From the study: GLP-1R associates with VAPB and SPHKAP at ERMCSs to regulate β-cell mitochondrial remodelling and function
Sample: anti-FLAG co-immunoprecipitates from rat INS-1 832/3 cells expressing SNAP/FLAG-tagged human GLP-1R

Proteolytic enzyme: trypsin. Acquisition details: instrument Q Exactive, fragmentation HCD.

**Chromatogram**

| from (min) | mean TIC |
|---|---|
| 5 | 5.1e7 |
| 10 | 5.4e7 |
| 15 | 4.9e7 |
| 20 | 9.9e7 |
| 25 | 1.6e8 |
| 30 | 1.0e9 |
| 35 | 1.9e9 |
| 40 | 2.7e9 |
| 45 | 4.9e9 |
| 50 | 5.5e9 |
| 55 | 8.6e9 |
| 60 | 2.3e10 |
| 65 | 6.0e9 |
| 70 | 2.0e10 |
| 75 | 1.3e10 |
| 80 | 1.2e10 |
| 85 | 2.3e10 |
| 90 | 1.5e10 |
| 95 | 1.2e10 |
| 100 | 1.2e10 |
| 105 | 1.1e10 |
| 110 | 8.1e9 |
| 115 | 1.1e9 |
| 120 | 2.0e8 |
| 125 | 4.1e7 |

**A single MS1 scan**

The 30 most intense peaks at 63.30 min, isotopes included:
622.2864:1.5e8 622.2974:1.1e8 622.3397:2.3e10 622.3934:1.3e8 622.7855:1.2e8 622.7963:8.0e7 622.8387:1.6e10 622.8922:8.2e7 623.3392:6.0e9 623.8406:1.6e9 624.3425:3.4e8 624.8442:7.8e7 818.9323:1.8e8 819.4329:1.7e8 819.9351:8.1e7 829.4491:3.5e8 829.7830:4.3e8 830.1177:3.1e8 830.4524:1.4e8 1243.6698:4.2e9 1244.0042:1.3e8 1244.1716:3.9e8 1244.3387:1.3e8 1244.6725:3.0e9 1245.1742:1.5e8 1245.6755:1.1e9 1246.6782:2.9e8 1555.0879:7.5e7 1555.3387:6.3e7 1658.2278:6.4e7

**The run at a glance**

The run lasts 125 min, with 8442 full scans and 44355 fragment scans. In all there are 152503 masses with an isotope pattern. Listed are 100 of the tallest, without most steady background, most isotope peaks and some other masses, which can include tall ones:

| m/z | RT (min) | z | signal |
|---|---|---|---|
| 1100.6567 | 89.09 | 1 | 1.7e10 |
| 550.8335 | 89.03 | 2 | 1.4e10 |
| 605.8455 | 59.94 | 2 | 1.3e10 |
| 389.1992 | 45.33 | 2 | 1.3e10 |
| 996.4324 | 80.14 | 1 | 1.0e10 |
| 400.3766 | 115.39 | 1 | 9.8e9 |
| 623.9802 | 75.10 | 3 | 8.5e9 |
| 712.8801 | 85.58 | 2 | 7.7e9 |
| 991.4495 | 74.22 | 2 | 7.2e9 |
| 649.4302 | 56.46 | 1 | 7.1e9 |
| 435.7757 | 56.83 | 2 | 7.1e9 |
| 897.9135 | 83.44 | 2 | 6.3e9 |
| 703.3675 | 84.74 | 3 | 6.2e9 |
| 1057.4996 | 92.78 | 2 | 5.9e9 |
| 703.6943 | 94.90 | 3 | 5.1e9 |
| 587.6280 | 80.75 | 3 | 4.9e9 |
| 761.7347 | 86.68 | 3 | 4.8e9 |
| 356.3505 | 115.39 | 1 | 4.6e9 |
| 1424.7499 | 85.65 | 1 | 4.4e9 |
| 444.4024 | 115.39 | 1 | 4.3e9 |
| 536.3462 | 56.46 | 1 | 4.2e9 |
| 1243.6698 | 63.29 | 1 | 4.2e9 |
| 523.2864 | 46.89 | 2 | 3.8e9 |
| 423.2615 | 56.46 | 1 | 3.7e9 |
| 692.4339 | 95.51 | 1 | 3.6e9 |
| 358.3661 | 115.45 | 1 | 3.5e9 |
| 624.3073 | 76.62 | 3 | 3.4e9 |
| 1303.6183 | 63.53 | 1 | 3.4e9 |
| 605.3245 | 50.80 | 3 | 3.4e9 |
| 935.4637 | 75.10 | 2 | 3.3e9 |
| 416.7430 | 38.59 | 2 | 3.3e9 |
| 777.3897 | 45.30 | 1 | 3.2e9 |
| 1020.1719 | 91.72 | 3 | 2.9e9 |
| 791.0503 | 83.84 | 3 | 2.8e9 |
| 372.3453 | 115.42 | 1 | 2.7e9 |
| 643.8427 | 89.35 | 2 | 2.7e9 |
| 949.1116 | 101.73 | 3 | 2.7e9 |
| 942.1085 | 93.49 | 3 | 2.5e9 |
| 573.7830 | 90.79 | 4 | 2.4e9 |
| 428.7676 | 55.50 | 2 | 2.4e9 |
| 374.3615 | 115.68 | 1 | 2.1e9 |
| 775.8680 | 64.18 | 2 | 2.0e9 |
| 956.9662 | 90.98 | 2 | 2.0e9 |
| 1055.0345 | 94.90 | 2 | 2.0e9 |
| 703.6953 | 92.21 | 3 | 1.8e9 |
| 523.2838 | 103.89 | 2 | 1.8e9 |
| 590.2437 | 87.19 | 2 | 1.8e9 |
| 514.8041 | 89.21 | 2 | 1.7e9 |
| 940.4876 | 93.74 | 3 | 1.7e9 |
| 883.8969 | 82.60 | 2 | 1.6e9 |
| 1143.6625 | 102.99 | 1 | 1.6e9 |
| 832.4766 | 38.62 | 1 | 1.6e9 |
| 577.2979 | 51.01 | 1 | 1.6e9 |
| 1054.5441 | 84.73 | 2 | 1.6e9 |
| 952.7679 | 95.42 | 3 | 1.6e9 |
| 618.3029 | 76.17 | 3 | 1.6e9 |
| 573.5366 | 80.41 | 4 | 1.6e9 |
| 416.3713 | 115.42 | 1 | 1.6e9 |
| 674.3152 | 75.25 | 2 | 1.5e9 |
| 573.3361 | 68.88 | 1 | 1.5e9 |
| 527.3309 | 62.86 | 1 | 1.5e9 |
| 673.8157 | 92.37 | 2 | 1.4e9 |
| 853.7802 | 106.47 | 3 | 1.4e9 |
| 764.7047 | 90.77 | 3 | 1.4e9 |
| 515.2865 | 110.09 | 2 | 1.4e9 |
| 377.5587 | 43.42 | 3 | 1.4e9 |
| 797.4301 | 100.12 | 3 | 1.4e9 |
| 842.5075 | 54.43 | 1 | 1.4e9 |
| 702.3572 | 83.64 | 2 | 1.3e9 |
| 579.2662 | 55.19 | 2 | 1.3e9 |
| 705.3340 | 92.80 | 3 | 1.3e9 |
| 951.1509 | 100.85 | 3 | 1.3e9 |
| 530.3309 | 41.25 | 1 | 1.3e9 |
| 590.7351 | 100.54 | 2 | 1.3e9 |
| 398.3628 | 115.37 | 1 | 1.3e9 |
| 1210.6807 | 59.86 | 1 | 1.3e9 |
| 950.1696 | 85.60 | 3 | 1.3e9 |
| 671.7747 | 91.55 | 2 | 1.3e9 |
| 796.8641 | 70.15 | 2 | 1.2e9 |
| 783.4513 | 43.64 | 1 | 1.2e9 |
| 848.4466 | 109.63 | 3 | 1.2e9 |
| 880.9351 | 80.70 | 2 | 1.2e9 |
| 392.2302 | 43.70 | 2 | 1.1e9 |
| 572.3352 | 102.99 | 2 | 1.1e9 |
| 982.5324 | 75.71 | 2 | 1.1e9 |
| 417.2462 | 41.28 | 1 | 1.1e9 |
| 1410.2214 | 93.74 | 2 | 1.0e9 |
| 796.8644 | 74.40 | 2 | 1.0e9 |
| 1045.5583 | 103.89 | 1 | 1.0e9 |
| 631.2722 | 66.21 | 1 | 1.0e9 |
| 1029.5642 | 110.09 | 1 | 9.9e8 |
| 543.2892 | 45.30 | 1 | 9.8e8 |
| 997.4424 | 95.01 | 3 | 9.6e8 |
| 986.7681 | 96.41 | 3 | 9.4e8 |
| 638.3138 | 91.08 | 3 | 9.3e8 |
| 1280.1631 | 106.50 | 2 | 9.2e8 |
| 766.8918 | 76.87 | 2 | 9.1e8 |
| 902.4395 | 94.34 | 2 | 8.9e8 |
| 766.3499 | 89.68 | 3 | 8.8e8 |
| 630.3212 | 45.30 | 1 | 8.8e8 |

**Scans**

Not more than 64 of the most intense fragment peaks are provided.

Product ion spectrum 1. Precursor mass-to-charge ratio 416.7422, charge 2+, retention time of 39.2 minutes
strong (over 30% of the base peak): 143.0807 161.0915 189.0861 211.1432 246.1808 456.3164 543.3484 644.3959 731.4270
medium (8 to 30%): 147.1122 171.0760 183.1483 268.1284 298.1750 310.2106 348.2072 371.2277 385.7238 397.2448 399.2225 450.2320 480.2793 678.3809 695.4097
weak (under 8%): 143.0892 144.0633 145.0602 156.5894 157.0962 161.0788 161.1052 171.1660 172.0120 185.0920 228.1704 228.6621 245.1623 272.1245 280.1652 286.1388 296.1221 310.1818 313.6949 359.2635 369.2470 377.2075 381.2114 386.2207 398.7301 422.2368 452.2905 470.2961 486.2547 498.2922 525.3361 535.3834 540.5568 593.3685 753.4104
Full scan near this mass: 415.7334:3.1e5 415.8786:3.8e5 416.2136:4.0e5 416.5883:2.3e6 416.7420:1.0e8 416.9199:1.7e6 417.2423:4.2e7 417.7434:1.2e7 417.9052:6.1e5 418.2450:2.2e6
Fragment annotation: y1 +K 147.11, y2 +V 246.18, y3 +I 359.26, y4 +P 456.32, y4 2+ 228.66, y5 +S 543.35, y6 +T 644.40, y7 +S 731.43, b2 +TS 189.09, y2-H2O 228.17, y5-H2O 525.34, y6-H2O 2+ 313.69, b2-H2O 171.08, b3-H2O 272.12, a2 161.09, SP-CO internal 157.10, PI-CO internal 183.15, SP internal 185.09, PI internal 211.14, TSP-H2O internal 268.13, SPI-H2O internal 280.17, TSP internal 286.14, SPI internal 298.18, PIV internal 310.21, SPIV internal 397.24, TSPI internal 399.22
ID: TSTSPIVK [99%]

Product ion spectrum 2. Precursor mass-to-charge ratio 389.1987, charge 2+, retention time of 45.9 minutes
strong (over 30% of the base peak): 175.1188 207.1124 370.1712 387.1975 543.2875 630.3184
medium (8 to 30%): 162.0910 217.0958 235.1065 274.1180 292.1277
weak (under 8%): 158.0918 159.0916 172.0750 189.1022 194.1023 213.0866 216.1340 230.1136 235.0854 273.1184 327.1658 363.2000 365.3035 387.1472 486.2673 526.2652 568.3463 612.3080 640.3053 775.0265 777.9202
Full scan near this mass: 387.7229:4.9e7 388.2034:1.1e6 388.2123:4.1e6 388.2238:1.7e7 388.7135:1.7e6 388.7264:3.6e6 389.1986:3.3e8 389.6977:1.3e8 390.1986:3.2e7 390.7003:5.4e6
Fragment annotation: y1 +R 175.12, y3 +PD 387.20, y4 +V 486.27, y5 +G 543.29, y6 +S 630.32, b2 +FS 235.11, b3 +G 292.13, y1-NH3 158.09, y2-NH3 273.12, y3-NH3 370.17, y5-NH3 526.27, y6-H2O 612.31, b2-H2O 217.10, b3-H2O 274.12, a2 207.11, PD internal 213.09
ID: FSGVPDR [99%]

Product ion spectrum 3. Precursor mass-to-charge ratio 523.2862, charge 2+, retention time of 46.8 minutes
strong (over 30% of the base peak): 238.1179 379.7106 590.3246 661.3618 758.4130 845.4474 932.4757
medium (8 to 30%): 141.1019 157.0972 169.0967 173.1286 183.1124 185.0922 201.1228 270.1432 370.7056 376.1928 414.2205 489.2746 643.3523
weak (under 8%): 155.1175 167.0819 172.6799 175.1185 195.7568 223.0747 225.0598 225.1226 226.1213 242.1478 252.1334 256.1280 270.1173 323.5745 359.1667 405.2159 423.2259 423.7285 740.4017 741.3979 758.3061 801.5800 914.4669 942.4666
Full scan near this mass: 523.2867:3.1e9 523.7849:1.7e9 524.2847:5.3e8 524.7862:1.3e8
Fragment annotation: y1 +R 175.12, y3 +NS 376.19, y4 +L 489.27, y5 +T 590.32, y6 +A 661.36, y7 +P 758.41, y7 2+ 379.71, y8 +S 845.45, y8 2+ 423.23, y9 +S 932.48, b2 +LS 201.12, y3-NH3 359.17, y6-H2O 643.35, y7-H2O 740.40, y7-H2O 2+ 370.71, y8-H2O 2+ 414.22, y9-H2O 914.47, b2-H2O 183.11, b3-H2O 270.14, a2 173.13, PA-CO internal 141.10, SP-CO internal 157.10, SP-H2O internal 167.08, PA internal 169.10, SP internal 185.09, SPA-H2O internal 238.12, SPA internal 256.13
ID: LSSPATLNSR [99%]

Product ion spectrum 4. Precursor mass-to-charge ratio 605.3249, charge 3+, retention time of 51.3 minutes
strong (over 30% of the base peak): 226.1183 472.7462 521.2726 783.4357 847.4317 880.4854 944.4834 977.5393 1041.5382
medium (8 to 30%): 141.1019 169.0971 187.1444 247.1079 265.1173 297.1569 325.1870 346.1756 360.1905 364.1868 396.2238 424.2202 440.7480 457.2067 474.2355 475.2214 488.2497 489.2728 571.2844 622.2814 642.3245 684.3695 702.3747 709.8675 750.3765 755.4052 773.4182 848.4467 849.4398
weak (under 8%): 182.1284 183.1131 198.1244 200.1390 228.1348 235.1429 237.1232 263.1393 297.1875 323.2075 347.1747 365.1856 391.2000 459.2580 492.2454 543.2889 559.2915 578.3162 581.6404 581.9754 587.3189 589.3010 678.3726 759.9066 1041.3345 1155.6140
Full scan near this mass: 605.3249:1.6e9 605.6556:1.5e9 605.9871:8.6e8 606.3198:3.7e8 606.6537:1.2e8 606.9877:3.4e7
Fragment annotation: y3 +M[+15.9949]AK 365.19, y5 +EQ 622.28, y6 +K 750.38, y7 +P 847.43, y7 2+ 424.22, y8 +P 944.48, y8 2+ 472.75, y9 +P 1041.54, y9 2+ 521.27, y12 2+ +YTI 709.87, y15 3+ +PQV 581.64, b2 +AP 169.10, b3 +Q 297.16, b4 +V 396.22, b5 +Y 559.29, b7 +TI 773.42, y2-H2O 200.14, y3-H2O 347.17, y7-CH4SO 783.44, y8-CH4SO 880.49, y8-CH4SO 2+ 440.75, y9-CH4SO 977.54, y9-CH4SO 2+ 489.27, b6-H2O 642.32, b7-H2O 755.41, a2 141.10, PQ-CO internal 198.12, PQ internal 226.12, QV internal 228.13, VY-CO internal 235.14, YT-CO internal 237.12, YT-H2O internal 247.11, VY internal 263.14, YT internal 265.12, PPK internal 323.21, PQV internal 325.19, VYT-H2O internal 346.18, VYT internal 364.19, QVY internal 391.20, PQVY internal 488.25, QVYT internal 492.25, PQVYT internal 589.30, y15 3+ M+1 581.98
ID: APQVYTIPPPKEQM[+15.9949]AK [99%]

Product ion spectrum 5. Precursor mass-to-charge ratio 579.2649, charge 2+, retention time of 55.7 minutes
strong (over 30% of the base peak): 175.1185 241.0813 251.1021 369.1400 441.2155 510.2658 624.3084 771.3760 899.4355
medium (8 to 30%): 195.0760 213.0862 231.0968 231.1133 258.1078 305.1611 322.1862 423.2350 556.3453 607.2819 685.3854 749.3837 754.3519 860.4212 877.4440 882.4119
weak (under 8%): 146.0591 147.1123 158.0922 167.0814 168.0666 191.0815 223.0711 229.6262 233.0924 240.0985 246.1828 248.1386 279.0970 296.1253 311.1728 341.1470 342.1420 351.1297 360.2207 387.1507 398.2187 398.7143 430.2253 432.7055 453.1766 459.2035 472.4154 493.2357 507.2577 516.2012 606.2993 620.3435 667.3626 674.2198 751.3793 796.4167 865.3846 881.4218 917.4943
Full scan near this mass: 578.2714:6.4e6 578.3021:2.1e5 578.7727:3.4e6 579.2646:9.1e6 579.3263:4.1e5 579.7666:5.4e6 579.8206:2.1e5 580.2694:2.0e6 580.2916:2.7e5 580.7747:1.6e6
Fragment annotation: y1 +R 175.12, y2 +F 322.19, y3 +T 423.24, y4 +S 510.27, y5 +N 624.31, y6 +F 771.38, y7 +Q 899.44, b3 +EEQ 387.15, y1-NH3 158.09, y2-NH3 305.16, y4-NH3 493.24, y5-H2O 606.30, y5-NH3 607.28, y6-NH3 754.35, y7-H2O 881.42, y7-NH3 882.41, y7-H2O 2+ 441.22, b2-H2O 241.08, b3-H2O 369.14, a2 231.10, EQ-H2O internal 240.10, EQ internal 258.11
ID: EEQFNSTFR [99%]

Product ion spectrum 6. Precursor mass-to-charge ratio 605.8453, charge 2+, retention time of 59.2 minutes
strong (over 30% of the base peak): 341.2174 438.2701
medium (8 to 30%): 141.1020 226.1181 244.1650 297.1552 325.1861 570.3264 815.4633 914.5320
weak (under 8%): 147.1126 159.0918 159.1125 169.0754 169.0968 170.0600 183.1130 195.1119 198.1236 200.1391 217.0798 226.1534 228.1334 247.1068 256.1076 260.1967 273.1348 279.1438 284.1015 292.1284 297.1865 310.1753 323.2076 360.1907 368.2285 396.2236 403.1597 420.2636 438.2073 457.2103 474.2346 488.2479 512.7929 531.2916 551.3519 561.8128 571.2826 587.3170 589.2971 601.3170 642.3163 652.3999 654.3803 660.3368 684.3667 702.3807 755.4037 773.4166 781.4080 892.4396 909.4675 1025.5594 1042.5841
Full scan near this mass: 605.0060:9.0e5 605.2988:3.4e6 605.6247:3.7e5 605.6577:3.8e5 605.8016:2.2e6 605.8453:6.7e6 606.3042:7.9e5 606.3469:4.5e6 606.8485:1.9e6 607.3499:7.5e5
Compared with scan 4, this peptide measures about 603.28 Da lighter. Recurring here: scan 4's b2, b3, b4 and b7. Moved by the same mass: that scan's y9 to 438.27 (y4 here).
Fragment annotation: y1 +K 147.11, y2 +P 244.17, y3 +P 341.22, y4 +P 438.27, y5 +I 551.35, y6 +T 652.40, y7 +Y 815.46, y8 +V 914.53, y9 +Q 1042.58, y10 2+ +P 570.33, b2 +AP 169.10, b3 +Q 297.16, b4 +V 396.22, b6 +YT 660.34, b7 +I 773.42, y2-H2O 226.15, y3-H2O 323.21, y9-NH3 1025.56, y9-H2O 2+ 512.79, y10-NH3 2+ 561.81, b3-H2O 279.14, b7-H2O 755.40, a2 141.10, a4 368.23, PP internal 195.11, PQ-CO internal 198.12, QV-CO internal 200.14, PQ internal 226.12, QV internal 228.13, PQV internal 325.19, PQVY internal 488.25, PQVYT internal 589.30, PQVYTI internal 702.38
ID: APQVYTIPPPK [99%]

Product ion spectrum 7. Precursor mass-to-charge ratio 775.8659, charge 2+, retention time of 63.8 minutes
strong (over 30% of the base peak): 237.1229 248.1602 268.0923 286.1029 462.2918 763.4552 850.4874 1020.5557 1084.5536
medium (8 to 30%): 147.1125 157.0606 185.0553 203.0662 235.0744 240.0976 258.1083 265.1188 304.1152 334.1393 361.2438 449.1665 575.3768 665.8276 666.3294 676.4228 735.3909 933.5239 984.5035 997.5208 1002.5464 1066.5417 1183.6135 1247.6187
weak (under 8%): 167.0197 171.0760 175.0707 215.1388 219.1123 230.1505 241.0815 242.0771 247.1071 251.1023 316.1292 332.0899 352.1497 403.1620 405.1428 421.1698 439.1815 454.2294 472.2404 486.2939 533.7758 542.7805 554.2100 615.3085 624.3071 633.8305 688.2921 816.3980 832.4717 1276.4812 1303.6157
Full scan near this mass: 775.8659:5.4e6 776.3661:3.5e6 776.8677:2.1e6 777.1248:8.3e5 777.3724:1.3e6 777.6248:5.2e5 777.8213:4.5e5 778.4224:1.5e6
Fragment annotation: y1 +K 147.11, y2 +T 248.16, y3 +L 361.24, y4 +T 462.29, y5 +L 575.38, y6 +T 676.42, y7 +S 763.46, y8 +S 850.49, y9 +M[+15.9949] 997.52, y10 +S 1084.55, y10 2+ 542.78, y11 +Y 1247.62, y11 2+ 624.31, b2 +DS 203.07, b3 +T 304.12, b5 +YS 554.21, y2-H2O 230.15, y8-H2O 832.47, y9-CH4SO 933.52, y10-CH4SO 1020.56, y10-H2O 1066.54, y10-H2O 2+ 533.78, y11-CH4SO 1183.61, y11-H2O 2+ 615.31, y12-H2O 2+ 665.83, y12-NH3 2+ 666.33, b2-H2O 185.06, b3-H2O 286.10, b4-H2O 449.17, a2 175.07, TL internal 215.14, SM[+15.9949] internal 235.07, TY-CO internal 237.12, TY-H2O internal 247.11, YS internal 251.10, TY internal 265.12, STY-H2O internal 334.14, STY internal 352.15, STYS internal 439.18
ID: DSTYSM[+15.9949]SSTLTLTK [99%]

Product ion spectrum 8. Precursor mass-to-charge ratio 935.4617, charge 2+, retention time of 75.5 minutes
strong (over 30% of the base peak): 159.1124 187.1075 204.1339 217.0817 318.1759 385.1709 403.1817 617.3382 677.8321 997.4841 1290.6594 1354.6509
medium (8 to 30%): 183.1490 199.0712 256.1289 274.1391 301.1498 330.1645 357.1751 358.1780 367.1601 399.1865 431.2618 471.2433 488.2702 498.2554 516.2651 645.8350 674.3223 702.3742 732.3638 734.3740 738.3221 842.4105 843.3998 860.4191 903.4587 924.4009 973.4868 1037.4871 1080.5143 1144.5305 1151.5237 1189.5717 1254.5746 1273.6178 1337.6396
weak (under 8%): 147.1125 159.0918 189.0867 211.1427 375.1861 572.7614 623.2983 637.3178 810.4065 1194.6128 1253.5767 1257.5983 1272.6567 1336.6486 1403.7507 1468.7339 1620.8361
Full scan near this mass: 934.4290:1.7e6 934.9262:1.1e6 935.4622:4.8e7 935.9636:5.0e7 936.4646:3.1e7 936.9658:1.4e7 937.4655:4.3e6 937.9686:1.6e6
Fragment annotation: y1 +K 147.11, y2 +G 204.13, y3 +N 318.18, y4 +L 431.26, y5 +W 617.34, y6 +D 732.36, y7 +Q 860.42, y8 +H 997.48, y9 +M[+15.9949] 1144.53, y9 2+ 572.76, y10 +I 1257.60, y11 +P 1354.65, y11 2+ 677.83, y12 2+ +L 734.37, y14 2+ +SE 842.41, b2 +SV 187.11, b3 +S 274.14, b4 +E 403.18, b5 +L 516.27, b11 1253.58, y3-NH3 301.15, y7-NH3 843.40, y9-CH4SO 1080.51, y11-CH4SO 1290.66, y11-H2O 1336.65, y11-NH3 1337.64, y11-CH4SO 2+ 645.84, y12-CH4SO 2+ 702.37, y14-CH4SO 2+ 810.41, b3-H2O 256.13, b4-H2O 385.17, b5-H2O 498.26, a2 159.11, a4 375.19, a5 488.27, prec-CH4SO 2+ 903.46, LP-CO internal 183.15, SE-CO internal 189.09, SE-H2O internal 199.07, LP internal 211.14, SE internal 217.08, SEL internal 330.16, PIM[+15.9949] internal 358.18, PIM[+15.9949]HQ internal 623.30, PIM[+15.9949]HQD internal 738.32, immonium W 159.09
ID: SVSELPIM[+15.9949]HQDWLNGK [99%]

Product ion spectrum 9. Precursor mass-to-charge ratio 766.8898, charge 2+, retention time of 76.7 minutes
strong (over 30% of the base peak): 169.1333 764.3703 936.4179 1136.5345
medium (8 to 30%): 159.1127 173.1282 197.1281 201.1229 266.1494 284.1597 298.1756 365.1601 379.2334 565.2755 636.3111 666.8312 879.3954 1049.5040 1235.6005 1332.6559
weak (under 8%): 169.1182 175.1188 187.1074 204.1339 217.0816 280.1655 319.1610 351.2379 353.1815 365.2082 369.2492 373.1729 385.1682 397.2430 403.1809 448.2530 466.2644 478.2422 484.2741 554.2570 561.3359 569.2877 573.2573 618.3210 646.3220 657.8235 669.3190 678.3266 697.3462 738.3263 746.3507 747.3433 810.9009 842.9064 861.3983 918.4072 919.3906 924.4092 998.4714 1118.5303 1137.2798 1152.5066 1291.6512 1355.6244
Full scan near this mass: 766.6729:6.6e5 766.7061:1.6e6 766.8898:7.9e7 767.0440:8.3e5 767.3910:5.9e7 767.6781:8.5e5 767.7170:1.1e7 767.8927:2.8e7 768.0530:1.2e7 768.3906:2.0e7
Fragment annotation: y1 +R 175.12, y3 +SC 365.16, y4 +I 478.24, y5 +S 565.28, y6 +A 636.31, y7 +Q 764.37, y8 +D 879.40, y9 +G 936.42, y10 +L 1049.50, y11 +S 1136.53, y12 +V 1235.60, y13 +P 1332.66, y13 2+ 666.83, b2 +SL 201.12, b3 +P 298.18, b4 +V 397.24, b5 +S 484.27, y7-NH3 747.34, y9-H2O 918.41, y9-NH3 919.39, y11-H2O 1118.53, y13-H2O 2+ 657.82, b3-H2O 280.17, b4-H2O 379.23, b5-H2O 466.26, a2 173.13, a4 369.25, VS-CO internal 159.11, PV-CO internal 169.13, VS internal 187.11, PV internal 197.13, PVS-H2O internal 266.15, PVS internal 284.16, SLGD internal 373.17, PVSLGD internal 569.29
ID: SLPVSLGDQASISCR [99%]

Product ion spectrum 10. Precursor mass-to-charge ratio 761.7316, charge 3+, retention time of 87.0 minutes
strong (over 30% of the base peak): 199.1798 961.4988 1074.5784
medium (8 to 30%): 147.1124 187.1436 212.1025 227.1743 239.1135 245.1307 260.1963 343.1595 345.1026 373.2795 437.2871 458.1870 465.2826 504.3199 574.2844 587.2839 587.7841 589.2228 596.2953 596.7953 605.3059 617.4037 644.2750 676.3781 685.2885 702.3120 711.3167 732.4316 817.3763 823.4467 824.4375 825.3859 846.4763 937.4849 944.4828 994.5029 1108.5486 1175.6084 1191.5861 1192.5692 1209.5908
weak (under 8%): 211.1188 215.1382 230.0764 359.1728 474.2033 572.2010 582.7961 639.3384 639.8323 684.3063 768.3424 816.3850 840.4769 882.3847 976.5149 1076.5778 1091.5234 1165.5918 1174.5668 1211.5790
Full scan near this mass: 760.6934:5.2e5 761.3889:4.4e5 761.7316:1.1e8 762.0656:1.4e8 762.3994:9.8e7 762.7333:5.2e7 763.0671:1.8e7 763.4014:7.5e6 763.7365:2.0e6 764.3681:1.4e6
Fragment annotation: y1 +K 147.11, y2 +I 260.20, y3 +L 373.28, y3 2+ 187.14, y4 +M 504.32, y5 +I 617.40, y6 +D 732.43, y7 +N 846.48, y8 +D 961.50, y9 +L 1074.58, b2 +II 227.17, b4 +TH 465.28, b6 +PN 676.38, b7 +F 823.45, b8 +N 937.48, b9 +G 994.50, b10 +N 1108.55, b11 +T 1209.59, b11 2+ 605.31, y8-NH3 944.48, b10-NH3 1091.52, b11-H2O 1191.59, b11-NH3 1192.57, b11-H2O 2+ 596.30, b11-NH3 2+ 596.80, b15-NH3 2+ 825.39, a2 199.18, a4 437.29, TH-CO internal 211.12, PN internal 212.10, IT internal 215.14, DN internal 230.08, TH internal 239.11, IM internal 245.13, LDN internal 343.16, DND internal 345.10, PNF internal 359.17, LDND internal 458.19, NDIM internal 474.20, PNFNGN internal 644.28
ID: IITHPNFNGNTLDNDIMLIK [99%]

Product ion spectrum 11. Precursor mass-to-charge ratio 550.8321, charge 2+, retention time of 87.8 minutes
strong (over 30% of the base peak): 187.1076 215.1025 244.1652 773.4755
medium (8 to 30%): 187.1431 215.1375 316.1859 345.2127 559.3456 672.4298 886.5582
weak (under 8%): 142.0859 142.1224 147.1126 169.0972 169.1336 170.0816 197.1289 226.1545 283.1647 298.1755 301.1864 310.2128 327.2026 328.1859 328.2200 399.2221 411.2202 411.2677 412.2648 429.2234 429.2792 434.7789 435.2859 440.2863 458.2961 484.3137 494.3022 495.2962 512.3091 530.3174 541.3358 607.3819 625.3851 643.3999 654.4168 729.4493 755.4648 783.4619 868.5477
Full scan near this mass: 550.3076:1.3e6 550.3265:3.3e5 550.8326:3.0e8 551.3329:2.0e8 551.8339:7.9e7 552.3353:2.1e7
Fragment annotation: y1 +K 147.11, y2 +P 244.17, y3 +T 345.21, y4 +L 458.30, y5 +T 559.35, y6 +I 672.43, y7 +T 773.48, y8 +L 886.56, b2 +DV 215.10, b3 +L 328.19, y2-H2O 226.15, y3-H2O 327.20, y4-H2O 440.29, y5-H2O 541.34, y6-H2O 654.42, y7-H2O 755.46, y8-H2O 868.55, y8-H2O 2+ 434.78, y9-H2O 2+ 484.31, b4-H2O 411.22, a2 187.11, LT-CO internal 187.14, LT-H2O internal 197.13, LT internal 215.14, TIT-H2O internal 298.18, LTI-H2O internal 310.21, TIT internal 316.19, LTI internal 328.22
ID: DVLTITLTPK [99%]

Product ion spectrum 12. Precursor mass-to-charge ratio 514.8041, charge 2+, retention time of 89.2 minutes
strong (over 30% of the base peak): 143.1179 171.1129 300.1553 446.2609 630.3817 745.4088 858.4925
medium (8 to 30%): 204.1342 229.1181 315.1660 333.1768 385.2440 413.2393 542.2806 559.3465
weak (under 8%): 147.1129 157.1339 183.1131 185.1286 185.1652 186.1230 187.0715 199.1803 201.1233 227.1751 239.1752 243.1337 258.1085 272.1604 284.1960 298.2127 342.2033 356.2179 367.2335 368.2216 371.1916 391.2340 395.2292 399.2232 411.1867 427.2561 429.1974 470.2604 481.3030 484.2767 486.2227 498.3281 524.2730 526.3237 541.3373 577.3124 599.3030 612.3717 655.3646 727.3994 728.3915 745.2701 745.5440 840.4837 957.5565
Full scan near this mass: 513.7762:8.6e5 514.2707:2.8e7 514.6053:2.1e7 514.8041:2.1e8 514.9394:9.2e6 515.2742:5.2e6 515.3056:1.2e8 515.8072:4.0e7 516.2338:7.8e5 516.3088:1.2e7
Fragment annotation: y1 +K 147.11, y2 +G 204.13, y3 +E 333.18, y4 +L 446.26, y5 +L 559.35, y6 +A 630.38, y7 +D 745.41, y8 +L 858.49, y9 +V 957.56, b2 +AV 171.11, b3 +L 284.20, b4 +D 399.22, b5 +A 470.26, y2-H2O 186.12, y3-H2O 315.17, y5-H2O 541.34, y6-H2O 612.37, y7-H2O 727.40, y8-H2O 840.48, a2 143.12, AL-CO internal 157.13, AL internal 185.13, DA internal 187.07, LL-CO internal 199.18, LD-CO internal 201.12, LL internal 227.18, LD internal 229.12, LE internal 243.13, ALL internal 298.21, LDA internal 300.16, LLE internal 356.22, LDAL internal 413.24, ALLE internal 427.26
ID: AVLDALLEGK [99%]

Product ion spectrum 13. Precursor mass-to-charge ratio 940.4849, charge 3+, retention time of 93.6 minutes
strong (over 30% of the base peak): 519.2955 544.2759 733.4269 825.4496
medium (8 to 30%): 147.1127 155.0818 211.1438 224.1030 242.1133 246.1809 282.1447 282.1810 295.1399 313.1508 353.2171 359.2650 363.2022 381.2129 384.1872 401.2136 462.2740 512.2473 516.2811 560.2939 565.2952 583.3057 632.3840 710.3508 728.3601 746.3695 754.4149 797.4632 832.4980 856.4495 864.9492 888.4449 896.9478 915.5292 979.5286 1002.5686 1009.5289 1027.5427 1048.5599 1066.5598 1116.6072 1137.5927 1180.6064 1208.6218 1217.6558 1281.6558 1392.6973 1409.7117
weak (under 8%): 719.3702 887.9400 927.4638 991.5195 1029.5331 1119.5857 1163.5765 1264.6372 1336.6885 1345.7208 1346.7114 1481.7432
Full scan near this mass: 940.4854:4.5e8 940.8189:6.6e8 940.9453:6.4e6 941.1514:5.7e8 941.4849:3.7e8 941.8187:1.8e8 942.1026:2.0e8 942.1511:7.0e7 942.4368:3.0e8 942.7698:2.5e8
Fragment annotation: y1 +K 147.11, y2 +V 246.18, y3 +L 359.27, y4 +C 462.27, y5 +G 519.30, y6 +L 632.38, y7 +T 733.43, y8 +V 832.50, y9 +M[+15.9949] 979.53, y10 +S 1066.56, y11 +N 1180.61, y12 +T 1281.66, y13 +Q 1409.71, y18 2+ 896.95, b6 583.31, b7 +Y 746.37, b10 +PLA 1027.54, y9-CH4SO 915.53, y10-CH4SO 1002.57, y10-H2O 1048.56, y11-CH4SO 1116.61, y11-NH3 1163.58, y12-CH4SO 1217.66, y12-NH3 1264.64, y13-CH4SO 1345.72, y18-CH4SO 2+ 864.95, y18-H2O 2+ 887.94, y18-NH3 2+ 888.44, b3-H2O 282.14, b6-H2O 565.30, b7-H2O 728.36, b10-H2O 1009.53, PG internal 155.08, PL internal 211.14, PGS-H2O internal 224.10, PGS internal 242.11, PLA internal 282.18, APGS internal 313.15, PPSV internal 381.21, PGSAA internal 384.19, PGSAAQ internal 512.25, PPSVY internal 544.28
ID: TTPPSVYPLAPGSAAQTNSM[+15.9949]VTLGCLVK [99%]

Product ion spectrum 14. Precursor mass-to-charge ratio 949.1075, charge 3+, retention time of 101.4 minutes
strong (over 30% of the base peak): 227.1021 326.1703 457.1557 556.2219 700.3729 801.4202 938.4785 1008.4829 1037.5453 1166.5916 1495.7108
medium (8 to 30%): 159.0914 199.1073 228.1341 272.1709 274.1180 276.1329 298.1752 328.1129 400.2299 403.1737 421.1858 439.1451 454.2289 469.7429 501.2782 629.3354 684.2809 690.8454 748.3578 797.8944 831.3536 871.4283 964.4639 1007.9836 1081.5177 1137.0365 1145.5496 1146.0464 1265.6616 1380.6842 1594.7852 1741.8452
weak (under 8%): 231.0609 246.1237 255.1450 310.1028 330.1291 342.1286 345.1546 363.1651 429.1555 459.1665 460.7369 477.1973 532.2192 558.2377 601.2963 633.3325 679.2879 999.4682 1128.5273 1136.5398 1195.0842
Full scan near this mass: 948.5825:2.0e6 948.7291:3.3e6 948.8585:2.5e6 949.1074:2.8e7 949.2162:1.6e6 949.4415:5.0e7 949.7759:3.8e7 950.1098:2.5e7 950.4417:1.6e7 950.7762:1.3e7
Fragment annotation: y2 +PR 272.17, y3 +Q 400.23, y4 +T 501.28, y5 +Q 629.34, y6 +A 700.37, y7 +T 801.42, y8 +H 938.48, y8 2+ 469.74, y9 +V 1037.55, y10 +E 1166.59, y11 +V 1265.66, y11 2+ 633.33, y12 +D 1380.68, y12 2+ 690.85, y13 +D 1495.71, y13 2+ 748.36, y14 +V 1594.79, y14 2+ 797.89, y15 +F 1741.85, y15 2+ 871.43, y16 2+ +W 964.46, y17 2+ +S 1007.98, y18 2+ +F 1081.52, y19 2+ +Q 1145.55, y20 2+ +V 1195.08, b2 +DD 231.06, b3 +P 328.11, b4 +E 457.16, b5 +V 556.22, b6 +Q 684.28, b7 +F 831.35, y2-NH3 255.15, y8-H2O 2+ 460.74, y17-NH3 2+ 999.47, y19-H2O 2+ 1136.54, y19-NH3 2+ 1137.04, b3-H2O 310.10, b4-H2O 439.15, PE-CO internal 199.11, PE internal 227.10, VQ internal 228.13, SW-CO internal 246.12, SW internal 274.12, QF internal 276.13, PEV internal 326.17, VDD internal 330.13, DPE internal 342.13, QFS-H2O internal 345.15, QFS internal 363.17, FSW-H2O internal 403.17, FSW internal 421.19, PEVQ internal 454.23, FVDD internal 477.20, PEVQF internal 601.30, immonium W 159.09, y17 2+ M+1 1008.48, y19 2+ M+1 1146.05
ID: DDPEVQFSWFVDDVEVHTAQTQPR [99%]

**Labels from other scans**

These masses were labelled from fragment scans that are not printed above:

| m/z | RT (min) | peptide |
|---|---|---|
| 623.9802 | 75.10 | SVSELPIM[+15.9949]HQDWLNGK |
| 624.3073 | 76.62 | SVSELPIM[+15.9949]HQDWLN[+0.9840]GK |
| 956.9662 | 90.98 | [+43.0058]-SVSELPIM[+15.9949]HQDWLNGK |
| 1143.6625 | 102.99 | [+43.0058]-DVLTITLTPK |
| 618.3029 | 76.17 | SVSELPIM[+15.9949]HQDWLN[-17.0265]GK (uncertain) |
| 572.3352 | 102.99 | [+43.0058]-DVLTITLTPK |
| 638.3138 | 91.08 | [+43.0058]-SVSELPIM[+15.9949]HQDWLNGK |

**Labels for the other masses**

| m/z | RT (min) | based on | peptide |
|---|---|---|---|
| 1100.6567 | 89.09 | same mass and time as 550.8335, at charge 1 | DVLTITLTPK |
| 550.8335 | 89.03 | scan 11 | DVLTITLTPK |
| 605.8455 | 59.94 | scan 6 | APQVYTIPPPK |
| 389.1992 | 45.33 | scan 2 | FSGVPDR |
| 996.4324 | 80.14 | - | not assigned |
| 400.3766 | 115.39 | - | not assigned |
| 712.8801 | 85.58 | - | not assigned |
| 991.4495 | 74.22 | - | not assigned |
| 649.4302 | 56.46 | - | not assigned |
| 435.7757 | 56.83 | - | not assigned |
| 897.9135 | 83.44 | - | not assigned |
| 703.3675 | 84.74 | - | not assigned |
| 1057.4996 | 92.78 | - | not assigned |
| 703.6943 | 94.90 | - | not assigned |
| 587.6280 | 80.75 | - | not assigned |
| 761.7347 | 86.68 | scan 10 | IITHPNFNGNTLDNDIMLIK |
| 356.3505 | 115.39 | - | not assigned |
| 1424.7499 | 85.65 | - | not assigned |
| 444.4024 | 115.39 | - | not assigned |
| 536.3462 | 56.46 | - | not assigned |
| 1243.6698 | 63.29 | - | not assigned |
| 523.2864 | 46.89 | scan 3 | LSSPATLNSR |
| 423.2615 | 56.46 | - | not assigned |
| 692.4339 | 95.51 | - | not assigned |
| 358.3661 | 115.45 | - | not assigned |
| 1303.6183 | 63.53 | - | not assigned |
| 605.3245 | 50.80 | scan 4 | APQVYTIPPPKEQM[+15.9949]AK |
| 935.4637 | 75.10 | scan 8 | SVSELPIM[+15.9949]HQDWLNGK |
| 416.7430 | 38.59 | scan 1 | TSTSPIVK |
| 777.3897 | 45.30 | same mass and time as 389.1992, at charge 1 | FSGVPDR |
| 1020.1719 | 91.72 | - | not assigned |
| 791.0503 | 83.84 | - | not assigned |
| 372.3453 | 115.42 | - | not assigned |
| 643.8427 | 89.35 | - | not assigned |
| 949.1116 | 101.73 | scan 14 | DDPEVQFSWFVDDVEVHTAQTQPR |
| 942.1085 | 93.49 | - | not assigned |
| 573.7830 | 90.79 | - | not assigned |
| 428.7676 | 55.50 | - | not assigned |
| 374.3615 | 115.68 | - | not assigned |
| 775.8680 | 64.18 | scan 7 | DSTYSM[+15.9949]SSTLTLTK |
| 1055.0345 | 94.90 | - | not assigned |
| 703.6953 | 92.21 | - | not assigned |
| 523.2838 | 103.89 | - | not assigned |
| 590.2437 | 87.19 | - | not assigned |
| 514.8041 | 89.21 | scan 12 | AVLDALLEGK |
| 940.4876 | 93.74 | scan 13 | TTPPSVYPLAPGSAAQTNSM[+15.9949]VTLGCLVK |
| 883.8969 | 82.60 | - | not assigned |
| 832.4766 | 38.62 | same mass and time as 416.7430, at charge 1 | TSTSPIVK |
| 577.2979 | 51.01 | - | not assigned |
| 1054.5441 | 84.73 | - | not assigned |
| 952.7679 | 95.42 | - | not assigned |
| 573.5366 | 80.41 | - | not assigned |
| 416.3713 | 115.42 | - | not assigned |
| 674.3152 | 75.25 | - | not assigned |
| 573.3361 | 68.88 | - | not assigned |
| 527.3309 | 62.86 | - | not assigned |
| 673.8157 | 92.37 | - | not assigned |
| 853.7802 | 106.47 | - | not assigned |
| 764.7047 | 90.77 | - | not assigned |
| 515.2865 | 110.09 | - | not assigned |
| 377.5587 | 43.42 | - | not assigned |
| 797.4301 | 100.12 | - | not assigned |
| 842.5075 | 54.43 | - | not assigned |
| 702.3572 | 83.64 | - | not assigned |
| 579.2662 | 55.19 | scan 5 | EEQFNSTFR |
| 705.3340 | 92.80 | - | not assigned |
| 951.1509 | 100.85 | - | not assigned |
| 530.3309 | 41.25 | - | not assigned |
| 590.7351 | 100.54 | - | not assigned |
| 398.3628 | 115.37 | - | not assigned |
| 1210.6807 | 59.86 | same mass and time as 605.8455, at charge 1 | APQVYTIPPPK |
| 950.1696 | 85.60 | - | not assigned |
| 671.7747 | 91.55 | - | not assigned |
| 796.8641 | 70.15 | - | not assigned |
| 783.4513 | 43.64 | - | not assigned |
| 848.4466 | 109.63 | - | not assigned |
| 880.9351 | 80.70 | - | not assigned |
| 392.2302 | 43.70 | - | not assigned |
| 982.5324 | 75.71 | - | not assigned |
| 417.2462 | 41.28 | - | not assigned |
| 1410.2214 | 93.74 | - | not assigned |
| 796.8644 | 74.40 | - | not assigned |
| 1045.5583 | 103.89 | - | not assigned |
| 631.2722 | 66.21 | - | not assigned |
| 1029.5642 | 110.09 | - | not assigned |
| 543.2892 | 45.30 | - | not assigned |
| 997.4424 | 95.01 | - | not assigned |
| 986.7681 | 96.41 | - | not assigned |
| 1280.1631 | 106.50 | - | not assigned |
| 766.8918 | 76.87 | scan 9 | SLPVSLGDQASISCR |
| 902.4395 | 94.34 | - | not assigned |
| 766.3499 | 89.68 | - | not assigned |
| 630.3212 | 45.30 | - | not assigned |